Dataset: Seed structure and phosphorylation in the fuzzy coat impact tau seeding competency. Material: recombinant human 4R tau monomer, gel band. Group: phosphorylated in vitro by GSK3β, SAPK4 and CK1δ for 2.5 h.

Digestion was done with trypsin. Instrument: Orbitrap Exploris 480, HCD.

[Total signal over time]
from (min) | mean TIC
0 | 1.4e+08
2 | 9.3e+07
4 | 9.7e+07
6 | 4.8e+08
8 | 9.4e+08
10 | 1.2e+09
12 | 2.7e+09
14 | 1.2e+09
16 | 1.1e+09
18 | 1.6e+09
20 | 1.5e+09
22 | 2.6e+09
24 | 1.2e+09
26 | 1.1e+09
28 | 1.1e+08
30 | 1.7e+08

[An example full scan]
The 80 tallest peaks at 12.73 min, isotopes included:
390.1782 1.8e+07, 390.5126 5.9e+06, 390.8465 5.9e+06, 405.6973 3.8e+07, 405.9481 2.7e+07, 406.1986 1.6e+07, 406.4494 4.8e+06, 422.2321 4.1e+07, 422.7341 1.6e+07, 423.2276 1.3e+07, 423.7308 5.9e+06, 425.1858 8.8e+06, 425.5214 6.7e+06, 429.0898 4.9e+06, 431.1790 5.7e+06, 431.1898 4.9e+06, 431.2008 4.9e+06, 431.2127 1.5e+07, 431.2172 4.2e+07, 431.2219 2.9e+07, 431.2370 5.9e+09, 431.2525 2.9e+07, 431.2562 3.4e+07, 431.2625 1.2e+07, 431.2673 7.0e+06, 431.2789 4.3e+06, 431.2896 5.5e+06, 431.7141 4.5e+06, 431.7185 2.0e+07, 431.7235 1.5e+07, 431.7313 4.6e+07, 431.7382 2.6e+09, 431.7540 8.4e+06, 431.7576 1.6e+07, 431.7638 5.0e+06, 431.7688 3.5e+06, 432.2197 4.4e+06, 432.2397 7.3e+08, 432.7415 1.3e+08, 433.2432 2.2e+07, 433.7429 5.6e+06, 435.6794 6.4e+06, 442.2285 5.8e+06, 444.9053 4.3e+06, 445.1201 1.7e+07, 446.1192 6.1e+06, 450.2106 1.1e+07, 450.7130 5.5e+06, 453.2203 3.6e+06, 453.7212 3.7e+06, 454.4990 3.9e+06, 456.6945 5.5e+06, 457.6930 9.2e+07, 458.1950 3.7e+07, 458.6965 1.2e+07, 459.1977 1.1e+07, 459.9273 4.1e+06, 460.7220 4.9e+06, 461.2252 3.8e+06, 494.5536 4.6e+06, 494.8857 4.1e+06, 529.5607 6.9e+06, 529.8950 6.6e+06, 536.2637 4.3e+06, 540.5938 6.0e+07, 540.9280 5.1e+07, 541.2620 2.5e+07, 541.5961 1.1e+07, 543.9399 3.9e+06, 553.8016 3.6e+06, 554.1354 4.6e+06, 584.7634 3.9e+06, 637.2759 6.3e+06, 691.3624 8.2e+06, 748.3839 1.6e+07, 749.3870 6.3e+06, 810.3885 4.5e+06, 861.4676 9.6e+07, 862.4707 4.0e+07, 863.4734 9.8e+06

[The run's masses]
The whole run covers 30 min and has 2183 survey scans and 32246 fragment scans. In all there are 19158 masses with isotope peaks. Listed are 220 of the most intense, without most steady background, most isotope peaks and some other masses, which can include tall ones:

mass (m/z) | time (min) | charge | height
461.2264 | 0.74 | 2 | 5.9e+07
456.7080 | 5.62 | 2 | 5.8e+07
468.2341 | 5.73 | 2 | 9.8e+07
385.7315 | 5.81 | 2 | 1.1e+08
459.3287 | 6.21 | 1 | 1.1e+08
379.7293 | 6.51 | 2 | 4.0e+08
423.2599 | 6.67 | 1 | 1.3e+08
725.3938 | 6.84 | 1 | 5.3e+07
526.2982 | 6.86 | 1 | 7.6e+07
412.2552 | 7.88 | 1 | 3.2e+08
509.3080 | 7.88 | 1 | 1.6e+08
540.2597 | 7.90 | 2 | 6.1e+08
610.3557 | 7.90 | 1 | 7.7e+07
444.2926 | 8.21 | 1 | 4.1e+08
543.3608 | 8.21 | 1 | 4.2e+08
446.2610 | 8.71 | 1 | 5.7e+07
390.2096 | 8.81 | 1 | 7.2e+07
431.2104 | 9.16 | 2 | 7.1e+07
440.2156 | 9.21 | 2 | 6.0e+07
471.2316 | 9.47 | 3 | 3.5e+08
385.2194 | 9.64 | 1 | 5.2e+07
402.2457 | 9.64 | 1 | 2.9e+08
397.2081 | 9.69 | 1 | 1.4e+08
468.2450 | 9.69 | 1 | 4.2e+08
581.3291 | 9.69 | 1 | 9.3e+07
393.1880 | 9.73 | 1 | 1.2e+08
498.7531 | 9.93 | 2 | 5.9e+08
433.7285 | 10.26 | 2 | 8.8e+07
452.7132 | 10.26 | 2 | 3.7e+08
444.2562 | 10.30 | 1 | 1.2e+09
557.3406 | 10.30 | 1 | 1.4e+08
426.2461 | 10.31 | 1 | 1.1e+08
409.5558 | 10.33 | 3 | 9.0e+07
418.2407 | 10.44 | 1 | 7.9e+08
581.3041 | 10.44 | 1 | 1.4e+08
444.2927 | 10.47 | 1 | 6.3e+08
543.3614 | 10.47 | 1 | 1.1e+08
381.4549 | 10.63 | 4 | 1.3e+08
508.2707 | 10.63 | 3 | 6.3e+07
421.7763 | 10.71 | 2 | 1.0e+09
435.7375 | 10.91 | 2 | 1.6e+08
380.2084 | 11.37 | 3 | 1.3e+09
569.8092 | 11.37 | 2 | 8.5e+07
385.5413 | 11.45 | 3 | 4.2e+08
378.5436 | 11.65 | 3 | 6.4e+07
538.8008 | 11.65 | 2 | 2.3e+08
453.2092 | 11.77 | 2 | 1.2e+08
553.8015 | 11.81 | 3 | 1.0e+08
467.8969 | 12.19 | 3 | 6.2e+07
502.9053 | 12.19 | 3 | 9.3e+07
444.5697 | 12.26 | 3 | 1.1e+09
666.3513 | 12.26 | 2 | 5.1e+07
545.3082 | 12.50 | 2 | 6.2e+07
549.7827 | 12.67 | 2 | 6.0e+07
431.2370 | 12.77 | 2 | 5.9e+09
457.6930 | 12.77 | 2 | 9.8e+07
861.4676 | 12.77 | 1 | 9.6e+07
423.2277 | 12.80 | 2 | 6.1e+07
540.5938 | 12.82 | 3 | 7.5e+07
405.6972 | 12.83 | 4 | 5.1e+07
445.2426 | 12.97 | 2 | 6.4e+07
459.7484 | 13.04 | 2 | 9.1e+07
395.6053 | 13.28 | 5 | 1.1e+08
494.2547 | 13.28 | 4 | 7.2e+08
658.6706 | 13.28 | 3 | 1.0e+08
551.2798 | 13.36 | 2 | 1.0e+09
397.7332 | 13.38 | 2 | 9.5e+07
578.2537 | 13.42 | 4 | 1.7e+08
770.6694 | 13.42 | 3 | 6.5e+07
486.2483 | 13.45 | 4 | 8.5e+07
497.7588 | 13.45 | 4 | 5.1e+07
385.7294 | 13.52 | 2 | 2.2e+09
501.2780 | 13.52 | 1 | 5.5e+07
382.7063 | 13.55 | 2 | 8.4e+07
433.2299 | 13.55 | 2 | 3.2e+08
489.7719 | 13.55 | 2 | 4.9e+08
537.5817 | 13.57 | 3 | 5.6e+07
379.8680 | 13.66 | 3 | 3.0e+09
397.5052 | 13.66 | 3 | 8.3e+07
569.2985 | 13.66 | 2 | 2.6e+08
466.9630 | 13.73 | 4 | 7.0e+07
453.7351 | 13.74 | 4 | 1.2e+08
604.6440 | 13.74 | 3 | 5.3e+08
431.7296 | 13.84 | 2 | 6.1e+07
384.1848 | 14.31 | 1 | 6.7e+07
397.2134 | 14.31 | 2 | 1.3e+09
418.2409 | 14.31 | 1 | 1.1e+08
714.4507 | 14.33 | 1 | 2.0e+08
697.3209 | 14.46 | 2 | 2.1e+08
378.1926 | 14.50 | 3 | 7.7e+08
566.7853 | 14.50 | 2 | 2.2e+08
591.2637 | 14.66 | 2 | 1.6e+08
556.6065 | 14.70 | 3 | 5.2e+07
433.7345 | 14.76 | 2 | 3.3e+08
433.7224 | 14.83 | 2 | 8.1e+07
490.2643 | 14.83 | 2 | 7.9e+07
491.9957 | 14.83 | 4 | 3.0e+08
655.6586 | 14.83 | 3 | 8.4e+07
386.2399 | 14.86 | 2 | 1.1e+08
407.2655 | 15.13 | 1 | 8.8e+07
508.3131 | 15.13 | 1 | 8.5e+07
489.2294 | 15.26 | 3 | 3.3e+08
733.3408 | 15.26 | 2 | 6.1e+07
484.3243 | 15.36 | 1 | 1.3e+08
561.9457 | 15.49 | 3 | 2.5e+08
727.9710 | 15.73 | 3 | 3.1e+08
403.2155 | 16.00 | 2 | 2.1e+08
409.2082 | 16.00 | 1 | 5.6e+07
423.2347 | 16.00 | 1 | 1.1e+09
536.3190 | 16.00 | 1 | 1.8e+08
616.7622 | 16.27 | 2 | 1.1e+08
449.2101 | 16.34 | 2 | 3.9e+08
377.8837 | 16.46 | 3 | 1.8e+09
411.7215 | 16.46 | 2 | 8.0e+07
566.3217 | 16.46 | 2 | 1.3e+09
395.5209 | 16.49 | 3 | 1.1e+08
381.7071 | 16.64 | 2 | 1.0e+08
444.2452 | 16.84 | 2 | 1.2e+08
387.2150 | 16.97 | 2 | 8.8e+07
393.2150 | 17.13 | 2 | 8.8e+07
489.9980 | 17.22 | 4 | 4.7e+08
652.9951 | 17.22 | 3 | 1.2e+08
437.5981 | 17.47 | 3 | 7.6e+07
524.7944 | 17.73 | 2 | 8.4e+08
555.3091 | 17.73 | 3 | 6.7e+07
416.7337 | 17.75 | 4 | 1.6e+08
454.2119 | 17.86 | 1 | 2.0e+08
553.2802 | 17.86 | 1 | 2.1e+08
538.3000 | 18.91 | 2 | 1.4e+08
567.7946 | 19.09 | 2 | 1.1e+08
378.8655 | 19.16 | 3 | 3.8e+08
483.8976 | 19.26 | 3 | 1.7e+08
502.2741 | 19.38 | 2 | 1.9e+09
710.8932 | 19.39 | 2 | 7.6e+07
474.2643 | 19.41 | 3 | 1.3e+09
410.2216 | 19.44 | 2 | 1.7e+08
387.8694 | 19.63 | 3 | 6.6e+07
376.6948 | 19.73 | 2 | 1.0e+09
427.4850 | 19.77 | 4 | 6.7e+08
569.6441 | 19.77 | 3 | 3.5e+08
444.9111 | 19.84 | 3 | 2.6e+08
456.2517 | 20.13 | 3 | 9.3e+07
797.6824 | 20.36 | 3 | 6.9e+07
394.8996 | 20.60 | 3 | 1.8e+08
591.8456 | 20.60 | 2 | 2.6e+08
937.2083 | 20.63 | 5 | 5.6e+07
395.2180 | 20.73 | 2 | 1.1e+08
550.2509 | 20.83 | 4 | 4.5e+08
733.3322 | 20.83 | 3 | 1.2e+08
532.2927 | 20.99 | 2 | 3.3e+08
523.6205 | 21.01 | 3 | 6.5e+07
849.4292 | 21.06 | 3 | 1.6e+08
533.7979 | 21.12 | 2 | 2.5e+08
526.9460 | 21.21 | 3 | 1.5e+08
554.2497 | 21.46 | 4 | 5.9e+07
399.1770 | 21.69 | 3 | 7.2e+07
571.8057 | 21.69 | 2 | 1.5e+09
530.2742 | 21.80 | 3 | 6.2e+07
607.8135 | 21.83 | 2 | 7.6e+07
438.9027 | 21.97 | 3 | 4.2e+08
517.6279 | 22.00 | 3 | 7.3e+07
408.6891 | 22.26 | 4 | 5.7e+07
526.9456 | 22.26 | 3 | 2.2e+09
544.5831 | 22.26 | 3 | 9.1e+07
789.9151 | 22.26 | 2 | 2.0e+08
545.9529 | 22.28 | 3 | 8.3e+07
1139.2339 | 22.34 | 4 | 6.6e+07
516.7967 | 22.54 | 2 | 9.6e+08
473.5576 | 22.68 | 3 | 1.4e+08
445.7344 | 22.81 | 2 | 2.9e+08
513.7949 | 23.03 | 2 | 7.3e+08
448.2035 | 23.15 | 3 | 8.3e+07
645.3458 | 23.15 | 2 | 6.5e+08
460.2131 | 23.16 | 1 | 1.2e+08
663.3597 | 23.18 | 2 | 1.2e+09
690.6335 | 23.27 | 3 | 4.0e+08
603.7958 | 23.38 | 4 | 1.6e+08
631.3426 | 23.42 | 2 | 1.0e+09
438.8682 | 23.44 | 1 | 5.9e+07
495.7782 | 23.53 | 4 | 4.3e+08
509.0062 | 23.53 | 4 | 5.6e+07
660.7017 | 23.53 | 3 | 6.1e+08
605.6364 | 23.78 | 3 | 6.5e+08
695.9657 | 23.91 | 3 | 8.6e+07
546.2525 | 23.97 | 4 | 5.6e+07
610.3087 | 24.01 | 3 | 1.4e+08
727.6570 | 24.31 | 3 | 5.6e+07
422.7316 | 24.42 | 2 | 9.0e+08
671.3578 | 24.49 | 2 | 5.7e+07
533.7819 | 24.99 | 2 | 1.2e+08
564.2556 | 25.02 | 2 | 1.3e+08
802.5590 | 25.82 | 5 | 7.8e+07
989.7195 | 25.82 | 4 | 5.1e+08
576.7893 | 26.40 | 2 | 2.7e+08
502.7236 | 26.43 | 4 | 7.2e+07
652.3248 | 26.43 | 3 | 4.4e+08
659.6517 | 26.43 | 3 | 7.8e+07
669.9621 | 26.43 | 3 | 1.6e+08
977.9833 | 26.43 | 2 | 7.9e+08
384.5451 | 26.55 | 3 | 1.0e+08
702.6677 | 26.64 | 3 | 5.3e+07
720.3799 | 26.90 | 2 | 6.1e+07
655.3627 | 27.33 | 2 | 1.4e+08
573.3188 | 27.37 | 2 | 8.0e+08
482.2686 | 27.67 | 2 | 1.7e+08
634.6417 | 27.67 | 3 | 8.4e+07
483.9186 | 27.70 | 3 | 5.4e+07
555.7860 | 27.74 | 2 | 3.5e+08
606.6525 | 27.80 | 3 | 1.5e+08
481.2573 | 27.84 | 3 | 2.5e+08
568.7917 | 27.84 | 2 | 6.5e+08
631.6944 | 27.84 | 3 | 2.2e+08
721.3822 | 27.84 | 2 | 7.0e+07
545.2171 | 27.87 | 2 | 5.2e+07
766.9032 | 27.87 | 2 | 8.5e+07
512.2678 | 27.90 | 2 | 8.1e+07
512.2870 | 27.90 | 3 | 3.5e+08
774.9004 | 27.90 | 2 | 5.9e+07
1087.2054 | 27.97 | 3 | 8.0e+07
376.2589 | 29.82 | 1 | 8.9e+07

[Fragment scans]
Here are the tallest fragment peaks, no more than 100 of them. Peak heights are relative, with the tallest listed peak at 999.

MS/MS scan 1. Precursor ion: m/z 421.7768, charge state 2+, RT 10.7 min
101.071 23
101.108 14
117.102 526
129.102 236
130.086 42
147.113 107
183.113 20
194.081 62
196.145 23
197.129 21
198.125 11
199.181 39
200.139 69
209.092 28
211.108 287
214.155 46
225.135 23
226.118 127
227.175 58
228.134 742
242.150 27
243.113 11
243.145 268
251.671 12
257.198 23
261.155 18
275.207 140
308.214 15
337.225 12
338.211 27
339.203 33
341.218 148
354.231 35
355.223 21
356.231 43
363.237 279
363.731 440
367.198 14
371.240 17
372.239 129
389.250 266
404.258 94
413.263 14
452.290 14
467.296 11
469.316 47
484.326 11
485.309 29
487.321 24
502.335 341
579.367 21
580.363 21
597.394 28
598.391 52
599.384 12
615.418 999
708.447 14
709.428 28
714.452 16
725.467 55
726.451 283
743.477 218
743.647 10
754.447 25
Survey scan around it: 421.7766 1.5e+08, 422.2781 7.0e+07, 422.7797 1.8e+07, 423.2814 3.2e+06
Proposed sequence: VQIINKK
Confidence: 0.98
Fragment ions: 147.113 [y1], 275.207 [y2], 389.250 [y3], 502.335 [y4], 251.671 [y4^2], 615.418 [y5], 308.214 [y5^2], 743.477 [y6], 372.239 [y6^2], 228.134 [b2], 341.218 [b3], 129.102 [y1-H2O], 130.086 [y1-NH3], 257.198 [y2-H2O], 371.240 [y3-H2O], 484.326 [y4-H2O], 485.309 [y4-NH3], 598.391 [y5-NH3], 726.451 [y6-NH3], 363.731 [y6-NH3^2], 211.108 [b2-NH3], 200.139 [a2], 413.263 [prec-NH3^2], 199.181 [int(II-CO)], 214.155 [int(QI-CO)], 227.175 [int(II)], 242.150 [int(QI)], 243.145 [int(NK)], 356.231 [int(INK)], 469.316 [int(IINK)], 101.071 [imm. Q], 101.108 [imm. K]

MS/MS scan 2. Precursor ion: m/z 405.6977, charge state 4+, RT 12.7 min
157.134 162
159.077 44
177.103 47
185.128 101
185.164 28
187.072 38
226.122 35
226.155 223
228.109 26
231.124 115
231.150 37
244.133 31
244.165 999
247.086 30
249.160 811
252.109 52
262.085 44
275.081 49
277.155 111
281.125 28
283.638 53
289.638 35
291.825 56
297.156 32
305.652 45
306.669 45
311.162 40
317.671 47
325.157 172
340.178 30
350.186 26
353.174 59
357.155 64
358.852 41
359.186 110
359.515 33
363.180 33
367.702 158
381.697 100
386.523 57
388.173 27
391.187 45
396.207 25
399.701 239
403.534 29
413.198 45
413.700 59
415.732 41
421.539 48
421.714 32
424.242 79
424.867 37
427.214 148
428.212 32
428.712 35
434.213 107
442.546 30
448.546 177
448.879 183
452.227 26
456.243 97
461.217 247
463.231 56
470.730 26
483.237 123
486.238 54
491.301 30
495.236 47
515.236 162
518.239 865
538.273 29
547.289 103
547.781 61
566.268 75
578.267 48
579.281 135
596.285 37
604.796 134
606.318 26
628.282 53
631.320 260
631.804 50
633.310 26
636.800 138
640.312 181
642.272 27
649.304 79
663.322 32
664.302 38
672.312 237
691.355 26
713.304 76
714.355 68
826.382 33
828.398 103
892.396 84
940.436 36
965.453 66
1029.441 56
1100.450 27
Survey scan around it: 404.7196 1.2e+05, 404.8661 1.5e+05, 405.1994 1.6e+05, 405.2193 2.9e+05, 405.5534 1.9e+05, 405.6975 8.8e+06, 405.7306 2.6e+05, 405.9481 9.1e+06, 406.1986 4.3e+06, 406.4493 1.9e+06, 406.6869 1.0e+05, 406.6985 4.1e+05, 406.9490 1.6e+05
Proposed sequence: YIADKHNM[Oxidation]LGGC[Carbamidomethyl]PK
Confidence: 0.99
Fragment ions: 244.165 [y2], 461.217 [y4], 518.239 [y5], 631.320 [y6], 892.396 [y8], 515.236 [y9^2], 579.281 [y10^2], 386.523 [y10^3], 636.800 [y11^2], 424.867 [y11^3], 672.312 [y12^2], 448.546 [y12^3], 486.238 [y13^3], 277.155 [b2], 421.714 [b7^2], 495.236 [b8^2], 226.155 [y2-H2O], 714.355 [y7-CH4SO], 828.398 [y8-CH4SO], 483.237 [y9-CH4SO^2], 604.796 [y11-CH4SO^2], 628.282 [y11-NH3^2], 640.312 [y12-CH4SO^2], 413.198 [b7-NH3^2], 249.160 [a2], 157.134 [int(IA-CO)], 159.077 [int(AD-CO)], 185.128 [int(IA)], 187.072 [int(AD)], 252.109 [int(HN)], 262.085 [int(NM[Oxidation])], 275.081 [int(GGC[Carbamidomethyl])], 452.227 [int(ADKH)], 448.879 [y12^3 13C]

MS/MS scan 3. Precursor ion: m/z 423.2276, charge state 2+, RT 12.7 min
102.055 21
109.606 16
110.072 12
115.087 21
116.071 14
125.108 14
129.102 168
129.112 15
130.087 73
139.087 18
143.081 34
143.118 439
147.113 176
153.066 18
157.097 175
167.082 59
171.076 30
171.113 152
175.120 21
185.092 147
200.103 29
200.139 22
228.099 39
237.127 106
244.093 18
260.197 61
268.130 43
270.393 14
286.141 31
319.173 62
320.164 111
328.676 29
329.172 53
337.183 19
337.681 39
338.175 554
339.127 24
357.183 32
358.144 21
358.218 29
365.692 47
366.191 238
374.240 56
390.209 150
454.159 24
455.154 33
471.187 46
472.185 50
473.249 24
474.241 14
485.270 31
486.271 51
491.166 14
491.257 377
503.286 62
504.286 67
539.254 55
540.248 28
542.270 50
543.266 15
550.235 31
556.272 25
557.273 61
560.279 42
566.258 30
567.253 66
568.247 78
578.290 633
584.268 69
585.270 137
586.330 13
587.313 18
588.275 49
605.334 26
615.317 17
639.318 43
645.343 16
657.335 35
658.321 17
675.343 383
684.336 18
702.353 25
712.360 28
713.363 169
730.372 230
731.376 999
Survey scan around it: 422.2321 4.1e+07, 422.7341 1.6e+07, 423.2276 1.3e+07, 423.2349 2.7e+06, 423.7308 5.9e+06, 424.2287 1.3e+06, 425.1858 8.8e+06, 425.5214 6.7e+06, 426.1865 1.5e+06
Proposed sequence: GLPSTASGR
Confidence: 0.99
Fragment ions: 175.120 [y1], 319.173 [y3], 390.209 [y4], 491.257 [y5], 578.290 [y6], 675.343 [y7], 338.175 [y7^2], 171.113 [b2], 473.249 [y5-H2O], 237.127 [y5-H2O^2], 560.279 [y6-H2O], 657.335 [y7-H2O], 658.321 [y7-NH3], 329.172 [y7-H2O^2], 143.118 [a2], 157.097 [int(PS-CO)], 167.082 [int(PS-H2O)], 185.092 [int(PS)], 268.130 [int(PST-H2O)], 286.141 [int(PST)]

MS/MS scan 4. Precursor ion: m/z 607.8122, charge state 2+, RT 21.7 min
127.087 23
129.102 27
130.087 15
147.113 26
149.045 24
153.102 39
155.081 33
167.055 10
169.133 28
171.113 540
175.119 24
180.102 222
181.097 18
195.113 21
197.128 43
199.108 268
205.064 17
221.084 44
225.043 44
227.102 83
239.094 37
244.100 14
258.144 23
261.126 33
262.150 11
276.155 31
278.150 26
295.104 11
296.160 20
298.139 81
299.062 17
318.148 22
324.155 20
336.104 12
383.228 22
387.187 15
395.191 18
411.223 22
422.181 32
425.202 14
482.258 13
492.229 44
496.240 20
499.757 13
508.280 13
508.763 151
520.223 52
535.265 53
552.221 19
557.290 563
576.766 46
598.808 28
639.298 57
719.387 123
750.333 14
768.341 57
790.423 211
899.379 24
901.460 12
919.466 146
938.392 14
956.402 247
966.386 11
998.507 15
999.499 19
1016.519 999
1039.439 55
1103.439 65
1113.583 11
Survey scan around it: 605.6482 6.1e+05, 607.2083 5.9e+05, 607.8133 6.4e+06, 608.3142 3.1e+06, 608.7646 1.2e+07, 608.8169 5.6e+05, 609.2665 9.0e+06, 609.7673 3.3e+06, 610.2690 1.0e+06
Proposed sequence: TPPEAIALC[Carbamidomethyl]SR
Confidence: 0.99
Fragment ions: 175.119 [y1], 262.150 [y2], 422.181 [y3], 535.265 [y4], 719.387 [y6], 790.423 [y7], 919.466 [y8], 1016.519 [y9], 508.763 [y9^2], 557.290 [y10^2], 199.108 [b2], 296.160 [b3], 425.202 [b4], 496.240 [b5], 901.460 [y8-H2O], 998.507 [y9-H2O], 999.499 [y9-NH3], 499.757 [y9-H2O^2], 181.097 [b2-H2O], 278.150 [b3-H2O], 171.113 [a2], 598.808 [prec-H2O^2], 195.113 [int(PP)], 227.102 [int(PE)], 298.139 [int(PEA)], 324.155 [int(PPE)], 395.191 [int(PPEA)], 411.223 [int(PEAI)], 482.258 [int(PEAIA)], 508.280 [int(PPEAI)]

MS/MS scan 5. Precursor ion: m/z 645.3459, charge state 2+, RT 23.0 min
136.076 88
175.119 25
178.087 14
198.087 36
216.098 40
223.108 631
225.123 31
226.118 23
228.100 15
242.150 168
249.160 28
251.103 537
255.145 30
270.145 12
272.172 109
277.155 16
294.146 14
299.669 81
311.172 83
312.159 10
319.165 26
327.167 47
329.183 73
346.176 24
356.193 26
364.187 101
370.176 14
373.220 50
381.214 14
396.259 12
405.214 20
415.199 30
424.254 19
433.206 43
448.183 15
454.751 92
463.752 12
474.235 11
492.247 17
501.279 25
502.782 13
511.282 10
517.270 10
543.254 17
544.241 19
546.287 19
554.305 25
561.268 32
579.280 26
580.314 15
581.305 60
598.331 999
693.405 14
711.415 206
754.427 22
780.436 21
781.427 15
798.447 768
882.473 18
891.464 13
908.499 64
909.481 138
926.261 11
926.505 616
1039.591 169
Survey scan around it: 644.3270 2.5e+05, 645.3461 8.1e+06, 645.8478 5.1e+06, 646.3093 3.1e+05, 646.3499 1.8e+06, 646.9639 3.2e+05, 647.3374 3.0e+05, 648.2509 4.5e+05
Proposed sequence: SYIQSLPQTPR
Confidence: 0.99
Fragment ions: 175.119 [y1], 272.172 [y2], 373.220 [y3], 501.279 [y4], 598.331 [y5], 299.669 [y5^2], 711.415 [y6], 798.447 [y7], 926.505 [y8], 463.752 [y8^2], 1039.591 [y9], 251.103 [b2], 364.187 [b3], 492.247 [b4], 579.280 [b5], 255.145 [y2-NH3], 356.193 [y3-NH3], 581.305 [y5-NH3], 693.405 [y6-H2O], 780.436 [y7-H2O], 781.427 [y7-NH3], 908.499 [y8-H2O], 909.481 [y8-NH3], 454.751 [y8-H2O^2], 346.176 [b3-H2O], 474.235 [b4-H2O], 561.268 [b5-H2O], 223.108 [a2], 198.087 [int(QS-H2O)], 216.098 [int(QS)], 226.118 [int(PQ)], 242.150 [int(IQ)], 249.160 [int(YI-CO)], 277.155 [int(YI)], 311.172 [int(IQS-H2O)], 327.167 [int(PQT)], 329.183 [int(IQS)], 405.214 [int(YIQ)], 136.076 [imm. Y]

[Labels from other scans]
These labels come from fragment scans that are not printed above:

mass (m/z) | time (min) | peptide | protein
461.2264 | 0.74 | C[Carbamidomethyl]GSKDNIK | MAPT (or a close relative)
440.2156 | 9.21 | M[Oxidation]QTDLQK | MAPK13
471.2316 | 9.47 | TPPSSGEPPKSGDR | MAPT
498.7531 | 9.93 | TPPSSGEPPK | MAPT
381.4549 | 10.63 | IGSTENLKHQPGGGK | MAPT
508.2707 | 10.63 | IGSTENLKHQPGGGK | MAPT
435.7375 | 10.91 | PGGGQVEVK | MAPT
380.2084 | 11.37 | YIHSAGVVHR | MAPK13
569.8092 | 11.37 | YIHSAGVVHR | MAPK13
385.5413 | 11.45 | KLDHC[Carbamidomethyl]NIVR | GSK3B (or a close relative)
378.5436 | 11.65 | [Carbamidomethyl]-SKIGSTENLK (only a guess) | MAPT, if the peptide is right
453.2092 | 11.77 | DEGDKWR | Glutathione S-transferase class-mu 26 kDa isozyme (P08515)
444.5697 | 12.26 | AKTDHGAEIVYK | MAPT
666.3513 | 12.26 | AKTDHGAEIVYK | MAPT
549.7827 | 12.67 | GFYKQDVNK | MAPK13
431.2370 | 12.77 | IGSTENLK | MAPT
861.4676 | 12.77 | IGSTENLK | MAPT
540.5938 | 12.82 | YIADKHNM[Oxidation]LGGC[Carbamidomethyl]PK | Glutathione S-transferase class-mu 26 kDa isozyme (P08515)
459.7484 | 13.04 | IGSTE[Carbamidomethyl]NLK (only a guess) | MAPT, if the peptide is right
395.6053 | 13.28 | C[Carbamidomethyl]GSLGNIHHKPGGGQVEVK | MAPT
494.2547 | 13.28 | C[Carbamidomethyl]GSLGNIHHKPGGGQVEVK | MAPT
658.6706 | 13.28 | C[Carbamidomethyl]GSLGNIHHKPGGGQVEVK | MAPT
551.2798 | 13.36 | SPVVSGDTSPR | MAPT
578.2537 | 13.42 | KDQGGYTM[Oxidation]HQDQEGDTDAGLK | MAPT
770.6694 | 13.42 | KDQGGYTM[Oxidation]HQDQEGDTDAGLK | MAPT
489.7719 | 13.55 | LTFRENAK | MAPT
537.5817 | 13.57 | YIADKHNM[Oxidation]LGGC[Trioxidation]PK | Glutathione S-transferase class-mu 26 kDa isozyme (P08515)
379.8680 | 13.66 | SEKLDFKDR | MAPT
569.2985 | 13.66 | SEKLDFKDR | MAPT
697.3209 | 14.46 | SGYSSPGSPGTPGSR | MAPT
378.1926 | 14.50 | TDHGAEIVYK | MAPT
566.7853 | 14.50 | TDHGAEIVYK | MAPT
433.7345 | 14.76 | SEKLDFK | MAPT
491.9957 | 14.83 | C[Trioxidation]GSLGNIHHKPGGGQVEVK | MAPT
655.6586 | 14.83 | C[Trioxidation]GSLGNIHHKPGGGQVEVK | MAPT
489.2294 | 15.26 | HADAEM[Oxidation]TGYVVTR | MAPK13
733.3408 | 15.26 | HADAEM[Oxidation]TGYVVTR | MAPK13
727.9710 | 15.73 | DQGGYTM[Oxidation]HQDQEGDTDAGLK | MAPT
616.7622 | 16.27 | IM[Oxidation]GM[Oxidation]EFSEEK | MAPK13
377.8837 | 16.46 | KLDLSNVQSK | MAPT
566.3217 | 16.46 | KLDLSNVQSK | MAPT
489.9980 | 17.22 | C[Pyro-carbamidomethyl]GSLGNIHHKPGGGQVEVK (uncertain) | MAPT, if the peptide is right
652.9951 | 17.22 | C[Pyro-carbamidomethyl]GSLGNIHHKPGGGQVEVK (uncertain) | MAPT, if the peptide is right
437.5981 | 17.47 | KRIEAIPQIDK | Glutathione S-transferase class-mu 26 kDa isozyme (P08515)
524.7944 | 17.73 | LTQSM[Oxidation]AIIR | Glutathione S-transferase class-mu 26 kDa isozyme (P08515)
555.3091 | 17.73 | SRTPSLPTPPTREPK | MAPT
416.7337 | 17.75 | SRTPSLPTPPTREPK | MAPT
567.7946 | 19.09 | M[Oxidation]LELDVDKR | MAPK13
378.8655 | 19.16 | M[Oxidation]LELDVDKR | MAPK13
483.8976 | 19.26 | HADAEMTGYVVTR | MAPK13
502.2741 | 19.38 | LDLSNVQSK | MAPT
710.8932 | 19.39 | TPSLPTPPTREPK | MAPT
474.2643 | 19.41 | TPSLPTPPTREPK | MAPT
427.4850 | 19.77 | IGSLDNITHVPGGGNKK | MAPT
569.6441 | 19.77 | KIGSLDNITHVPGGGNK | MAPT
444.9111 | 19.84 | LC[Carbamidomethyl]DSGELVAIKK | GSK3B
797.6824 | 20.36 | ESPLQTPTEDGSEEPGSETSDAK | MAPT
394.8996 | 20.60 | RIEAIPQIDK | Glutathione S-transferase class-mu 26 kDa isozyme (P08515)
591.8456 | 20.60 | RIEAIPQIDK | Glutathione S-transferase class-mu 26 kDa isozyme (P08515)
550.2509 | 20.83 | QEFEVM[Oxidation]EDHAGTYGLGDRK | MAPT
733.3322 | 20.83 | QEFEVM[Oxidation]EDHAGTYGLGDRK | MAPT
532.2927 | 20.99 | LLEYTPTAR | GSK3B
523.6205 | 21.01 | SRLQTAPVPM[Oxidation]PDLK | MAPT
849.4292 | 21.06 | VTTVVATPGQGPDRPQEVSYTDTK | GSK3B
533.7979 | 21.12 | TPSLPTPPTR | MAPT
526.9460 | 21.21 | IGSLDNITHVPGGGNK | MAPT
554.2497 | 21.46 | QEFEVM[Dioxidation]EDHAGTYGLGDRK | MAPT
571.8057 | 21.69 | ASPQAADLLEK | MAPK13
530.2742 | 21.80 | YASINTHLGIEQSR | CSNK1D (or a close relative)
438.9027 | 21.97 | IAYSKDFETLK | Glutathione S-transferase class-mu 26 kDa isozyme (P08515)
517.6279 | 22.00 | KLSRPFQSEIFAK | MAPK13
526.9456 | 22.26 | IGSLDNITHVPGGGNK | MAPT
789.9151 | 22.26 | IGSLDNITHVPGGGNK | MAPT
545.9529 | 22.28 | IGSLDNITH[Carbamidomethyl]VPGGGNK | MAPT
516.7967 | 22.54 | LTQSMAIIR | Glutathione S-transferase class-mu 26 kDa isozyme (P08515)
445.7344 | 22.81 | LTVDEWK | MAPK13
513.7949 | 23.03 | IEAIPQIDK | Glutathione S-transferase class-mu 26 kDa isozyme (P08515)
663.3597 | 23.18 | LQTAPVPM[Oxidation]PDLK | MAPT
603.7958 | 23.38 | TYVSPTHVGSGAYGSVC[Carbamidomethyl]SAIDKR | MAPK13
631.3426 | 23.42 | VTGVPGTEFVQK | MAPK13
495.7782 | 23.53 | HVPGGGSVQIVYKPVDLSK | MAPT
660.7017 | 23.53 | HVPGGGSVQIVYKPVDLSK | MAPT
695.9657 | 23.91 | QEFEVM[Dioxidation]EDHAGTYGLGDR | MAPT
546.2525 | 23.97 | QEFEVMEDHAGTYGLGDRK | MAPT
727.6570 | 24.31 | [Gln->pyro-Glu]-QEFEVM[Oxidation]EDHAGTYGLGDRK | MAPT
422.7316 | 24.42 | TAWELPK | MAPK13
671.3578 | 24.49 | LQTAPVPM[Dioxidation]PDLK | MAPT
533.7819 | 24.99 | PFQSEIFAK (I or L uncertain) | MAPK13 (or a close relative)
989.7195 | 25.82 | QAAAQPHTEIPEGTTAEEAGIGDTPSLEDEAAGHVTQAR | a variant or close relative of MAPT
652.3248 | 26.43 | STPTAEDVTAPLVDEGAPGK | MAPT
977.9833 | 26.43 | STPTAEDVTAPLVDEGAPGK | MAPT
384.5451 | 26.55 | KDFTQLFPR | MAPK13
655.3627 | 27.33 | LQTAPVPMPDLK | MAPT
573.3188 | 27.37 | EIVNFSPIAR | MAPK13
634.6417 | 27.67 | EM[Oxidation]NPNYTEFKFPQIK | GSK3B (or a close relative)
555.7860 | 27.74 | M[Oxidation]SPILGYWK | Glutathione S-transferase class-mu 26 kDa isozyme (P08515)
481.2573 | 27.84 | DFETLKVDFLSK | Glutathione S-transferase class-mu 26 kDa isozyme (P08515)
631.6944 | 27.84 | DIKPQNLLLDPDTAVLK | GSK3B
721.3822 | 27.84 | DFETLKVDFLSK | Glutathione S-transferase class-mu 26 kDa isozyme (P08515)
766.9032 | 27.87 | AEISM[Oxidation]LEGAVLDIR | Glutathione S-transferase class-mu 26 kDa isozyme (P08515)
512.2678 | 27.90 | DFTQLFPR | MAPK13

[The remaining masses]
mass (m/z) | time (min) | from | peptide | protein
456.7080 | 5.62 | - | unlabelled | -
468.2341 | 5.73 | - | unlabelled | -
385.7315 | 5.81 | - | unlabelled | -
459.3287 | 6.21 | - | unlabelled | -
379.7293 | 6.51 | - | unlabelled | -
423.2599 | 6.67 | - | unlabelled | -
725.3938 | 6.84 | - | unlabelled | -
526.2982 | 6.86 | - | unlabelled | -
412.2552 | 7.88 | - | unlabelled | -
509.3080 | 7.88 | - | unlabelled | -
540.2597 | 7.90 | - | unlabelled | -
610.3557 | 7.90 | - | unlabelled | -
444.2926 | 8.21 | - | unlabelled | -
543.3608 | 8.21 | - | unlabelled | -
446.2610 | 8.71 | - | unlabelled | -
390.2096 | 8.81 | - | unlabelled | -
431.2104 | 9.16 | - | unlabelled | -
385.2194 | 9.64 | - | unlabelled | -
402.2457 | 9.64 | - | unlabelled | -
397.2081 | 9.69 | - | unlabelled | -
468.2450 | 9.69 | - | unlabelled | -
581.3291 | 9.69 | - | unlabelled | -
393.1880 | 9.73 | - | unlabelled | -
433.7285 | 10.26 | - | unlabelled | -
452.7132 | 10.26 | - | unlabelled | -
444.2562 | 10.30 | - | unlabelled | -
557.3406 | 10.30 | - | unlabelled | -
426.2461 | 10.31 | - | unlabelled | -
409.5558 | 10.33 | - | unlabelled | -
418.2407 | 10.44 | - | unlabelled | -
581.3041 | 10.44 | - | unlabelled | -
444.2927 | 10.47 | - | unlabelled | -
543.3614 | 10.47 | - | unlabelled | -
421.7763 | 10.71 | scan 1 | VQIINKK | MAPT
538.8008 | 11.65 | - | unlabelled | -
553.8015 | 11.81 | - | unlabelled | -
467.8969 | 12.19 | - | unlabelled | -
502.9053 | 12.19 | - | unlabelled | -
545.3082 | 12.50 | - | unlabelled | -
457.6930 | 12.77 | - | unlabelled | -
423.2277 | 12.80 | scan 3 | GLPSTASGR | CSNK1D
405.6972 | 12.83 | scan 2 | YIADKHNM[Oxidation]LGGC[Carbamidomethyl]PK | Glutathione S-transferase class-mu 26 kDa isozyme (P08515)
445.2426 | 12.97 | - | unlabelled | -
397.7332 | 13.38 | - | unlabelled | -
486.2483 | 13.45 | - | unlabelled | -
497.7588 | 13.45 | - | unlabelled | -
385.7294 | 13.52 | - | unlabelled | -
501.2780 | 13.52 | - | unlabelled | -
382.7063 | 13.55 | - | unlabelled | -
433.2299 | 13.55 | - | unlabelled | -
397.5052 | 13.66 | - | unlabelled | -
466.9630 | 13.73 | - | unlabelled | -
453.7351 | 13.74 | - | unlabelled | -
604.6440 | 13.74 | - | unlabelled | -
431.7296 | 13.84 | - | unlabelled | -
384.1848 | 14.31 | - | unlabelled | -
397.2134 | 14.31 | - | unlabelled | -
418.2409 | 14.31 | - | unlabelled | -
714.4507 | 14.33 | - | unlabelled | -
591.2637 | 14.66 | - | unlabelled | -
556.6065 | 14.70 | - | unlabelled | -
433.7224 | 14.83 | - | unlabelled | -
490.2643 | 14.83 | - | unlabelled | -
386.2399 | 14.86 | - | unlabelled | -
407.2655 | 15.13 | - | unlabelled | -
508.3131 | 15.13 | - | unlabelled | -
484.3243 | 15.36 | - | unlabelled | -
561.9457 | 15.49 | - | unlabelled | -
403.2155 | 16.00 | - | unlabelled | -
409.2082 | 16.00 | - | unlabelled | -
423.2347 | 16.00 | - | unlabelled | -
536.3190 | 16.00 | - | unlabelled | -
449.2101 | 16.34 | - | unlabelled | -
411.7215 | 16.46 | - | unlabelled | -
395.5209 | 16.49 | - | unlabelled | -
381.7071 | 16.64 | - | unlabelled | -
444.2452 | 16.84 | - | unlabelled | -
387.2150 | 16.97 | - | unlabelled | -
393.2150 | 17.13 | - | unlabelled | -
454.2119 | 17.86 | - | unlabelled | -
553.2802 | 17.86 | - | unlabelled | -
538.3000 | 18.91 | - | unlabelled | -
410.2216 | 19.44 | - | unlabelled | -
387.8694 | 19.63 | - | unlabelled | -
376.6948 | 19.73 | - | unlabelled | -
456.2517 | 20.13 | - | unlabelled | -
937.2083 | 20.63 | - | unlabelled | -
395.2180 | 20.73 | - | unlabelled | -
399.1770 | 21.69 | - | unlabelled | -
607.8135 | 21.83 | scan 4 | TPPEAIALC[Carbamidomethyl]SR | GSK3B
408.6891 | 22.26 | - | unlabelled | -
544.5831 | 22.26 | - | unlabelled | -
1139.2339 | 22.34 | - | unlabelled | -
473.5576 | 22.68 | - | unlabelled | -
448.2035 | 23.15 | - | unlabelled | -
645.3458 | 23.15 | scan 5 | SYIQSLPQTPR | MAPK13
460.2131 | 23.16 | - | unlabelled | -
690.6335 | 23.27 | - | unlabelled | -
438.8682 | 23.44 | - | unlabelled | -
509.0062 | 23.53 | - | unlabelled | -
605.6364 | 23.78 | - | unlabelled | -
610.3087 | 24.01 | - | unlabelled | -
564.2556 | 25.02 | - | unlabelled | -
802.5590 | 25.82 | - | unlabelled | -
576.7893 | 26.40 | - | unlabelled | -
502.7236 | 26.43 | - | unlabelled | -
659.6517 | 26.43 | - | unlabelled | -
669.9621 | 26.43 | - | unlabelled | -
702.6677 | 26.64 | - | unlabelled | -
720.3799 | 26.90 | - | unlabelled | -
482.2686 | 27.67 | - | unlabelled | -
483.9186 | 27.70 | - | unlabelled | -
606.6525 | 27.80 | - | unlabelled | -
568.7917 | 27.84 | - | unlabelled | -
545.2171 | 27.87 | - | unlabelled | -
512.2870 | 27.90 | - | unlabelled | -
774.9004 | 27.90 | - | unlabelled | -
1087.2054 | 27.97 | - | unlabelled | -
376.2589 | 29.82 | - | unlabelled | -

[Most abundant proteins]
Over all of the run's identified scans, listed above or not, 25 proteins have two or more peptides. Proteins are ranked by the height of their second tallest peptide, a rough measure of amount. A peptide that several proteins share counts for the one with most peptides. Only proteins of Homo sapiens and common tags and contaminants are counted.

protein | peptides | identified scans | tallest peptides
Microtubule-associated protein tau (MAPT, P10636) | 212 | 957 | 5.9e+09 3.0e+09 2.2e+09
Mitogen-activated protein kinase 13 (MAPK13, O15264) | 71 | 263 | 1.5e+09 1.3e+09 1.0e+09
Glutathione S-transferase class-mu 26 kDa isozyme (P08515, Schistosoma japonicum) | 37 | 111 | 9.6e+08 7.3e+08 4.2e+08
Glycogen synthase kinase-3 beta (GSK3B, P49841) | 46 | 112 | 4.2e+08 3.3e+08 2.6e+08
Casein kinase I isoform delta (CSNK1D, P48730) | 31 | 58 | 6.2e+07 6.1e+07 4.0e+07
Heat shock-related 70 kDa protein 2 (HSPA2, P54652) | 11 | 12 | 4.1e+07 2.2e+07 1.9e+07
Albumin (ALB, P02769, Bos taurus), a common contaminant | 33 | 41 | 4.6e+07 2.0e+07 1.8e+07
Keratin, type II cytoskeletal 1 (KRT1, P04264), a common contaminant | 24 | 28 | 2.0e+07 1.7e+07 1.7e+07
Keratin, type I cytoskeletal 9 (KRT9, P35527), a common contaminant | 15 | 17 | 9.7e+06 8.7e+06 7.9e+06
Trypsin (P00761, Sus scrofa), a common contaminant | 3 | 4 | 4.2e+08 7.9e+06 3.0e+06
Keratin, type I cytoskeletal 10 (KRT10, P13645), a common contaminant | 17 | 20 | 1.7e+07 5.5e+06 5.2e+06
Heat shock 70 kDa protein 1-like (HSPA1L, P34931) | 3 | 7 | 6.5e+06 5.2e+06 5.1e+06
Keratin, type II cytoskeletal 2 epidermal (KRT2, P35908), a common contaminant | 15 | 16 | 5.6e+06 4.9e+06 4.2e+06
Heat shock cognate 71 kDa protein (HSPA8, P11142) | 2 | 4 | 9.8e+06 2.5e+06
Nucleophosmin (NPM1, P06748) | 3 | 3 | 2.6e+06 2.5e+06 2.3e+05
Beta-lactoglobulin (LGB, P02754, Bos taurus), a common contaminant | 3 | 4 | 2.6e+06 2.0e+06 1.1e+06
Endoplasmic reticulum chaperone BiP (HSPA5, P11021) | 2 | 5 | 1.4e+07 1.8e+06
Alpha-S1-casein (CSN1S1, P02662, Bos taurus), a common contaminant | 2 | 2 | 4.4e+06 1.8e+06
Keratin, type II cytoskeletal 5 (KRT5, P13647), a common contaminant | 6 | 6 | 1.7e+06 1.4e+06 1.2e+06
Hornerin (HRNR, Q86YZ3), a common contaminant | 7 | 8 | 2.4e+06 1.3e+06 1.2e+06
Collagen alpha-1(XVII) chain (COL17A1, Q9UMD9) | 2 | 2 | 7.7e+06 1.3e+06
Alpha-S2-casein (CSN1S2, P02663, Bos taurus), a common contaminant | 4 | 4 | 2.1e+06 1.2e+06 4.5e+05
Large ribosomal subunit protein uL18 (RPL5, P46777) | 4 | 5 | 1.2e+06 9.6e+05 9.0e+05
Dermcidin (DCD, P81605), a common contaminant | 2 | 2 | 6.1e+06 6.3e+05
Keratin, type I cytoskeletal 14 (KRT14, P02533) (or a close relative), a common contaminant | 2 | 2 | 1.2e+06 5.7e+05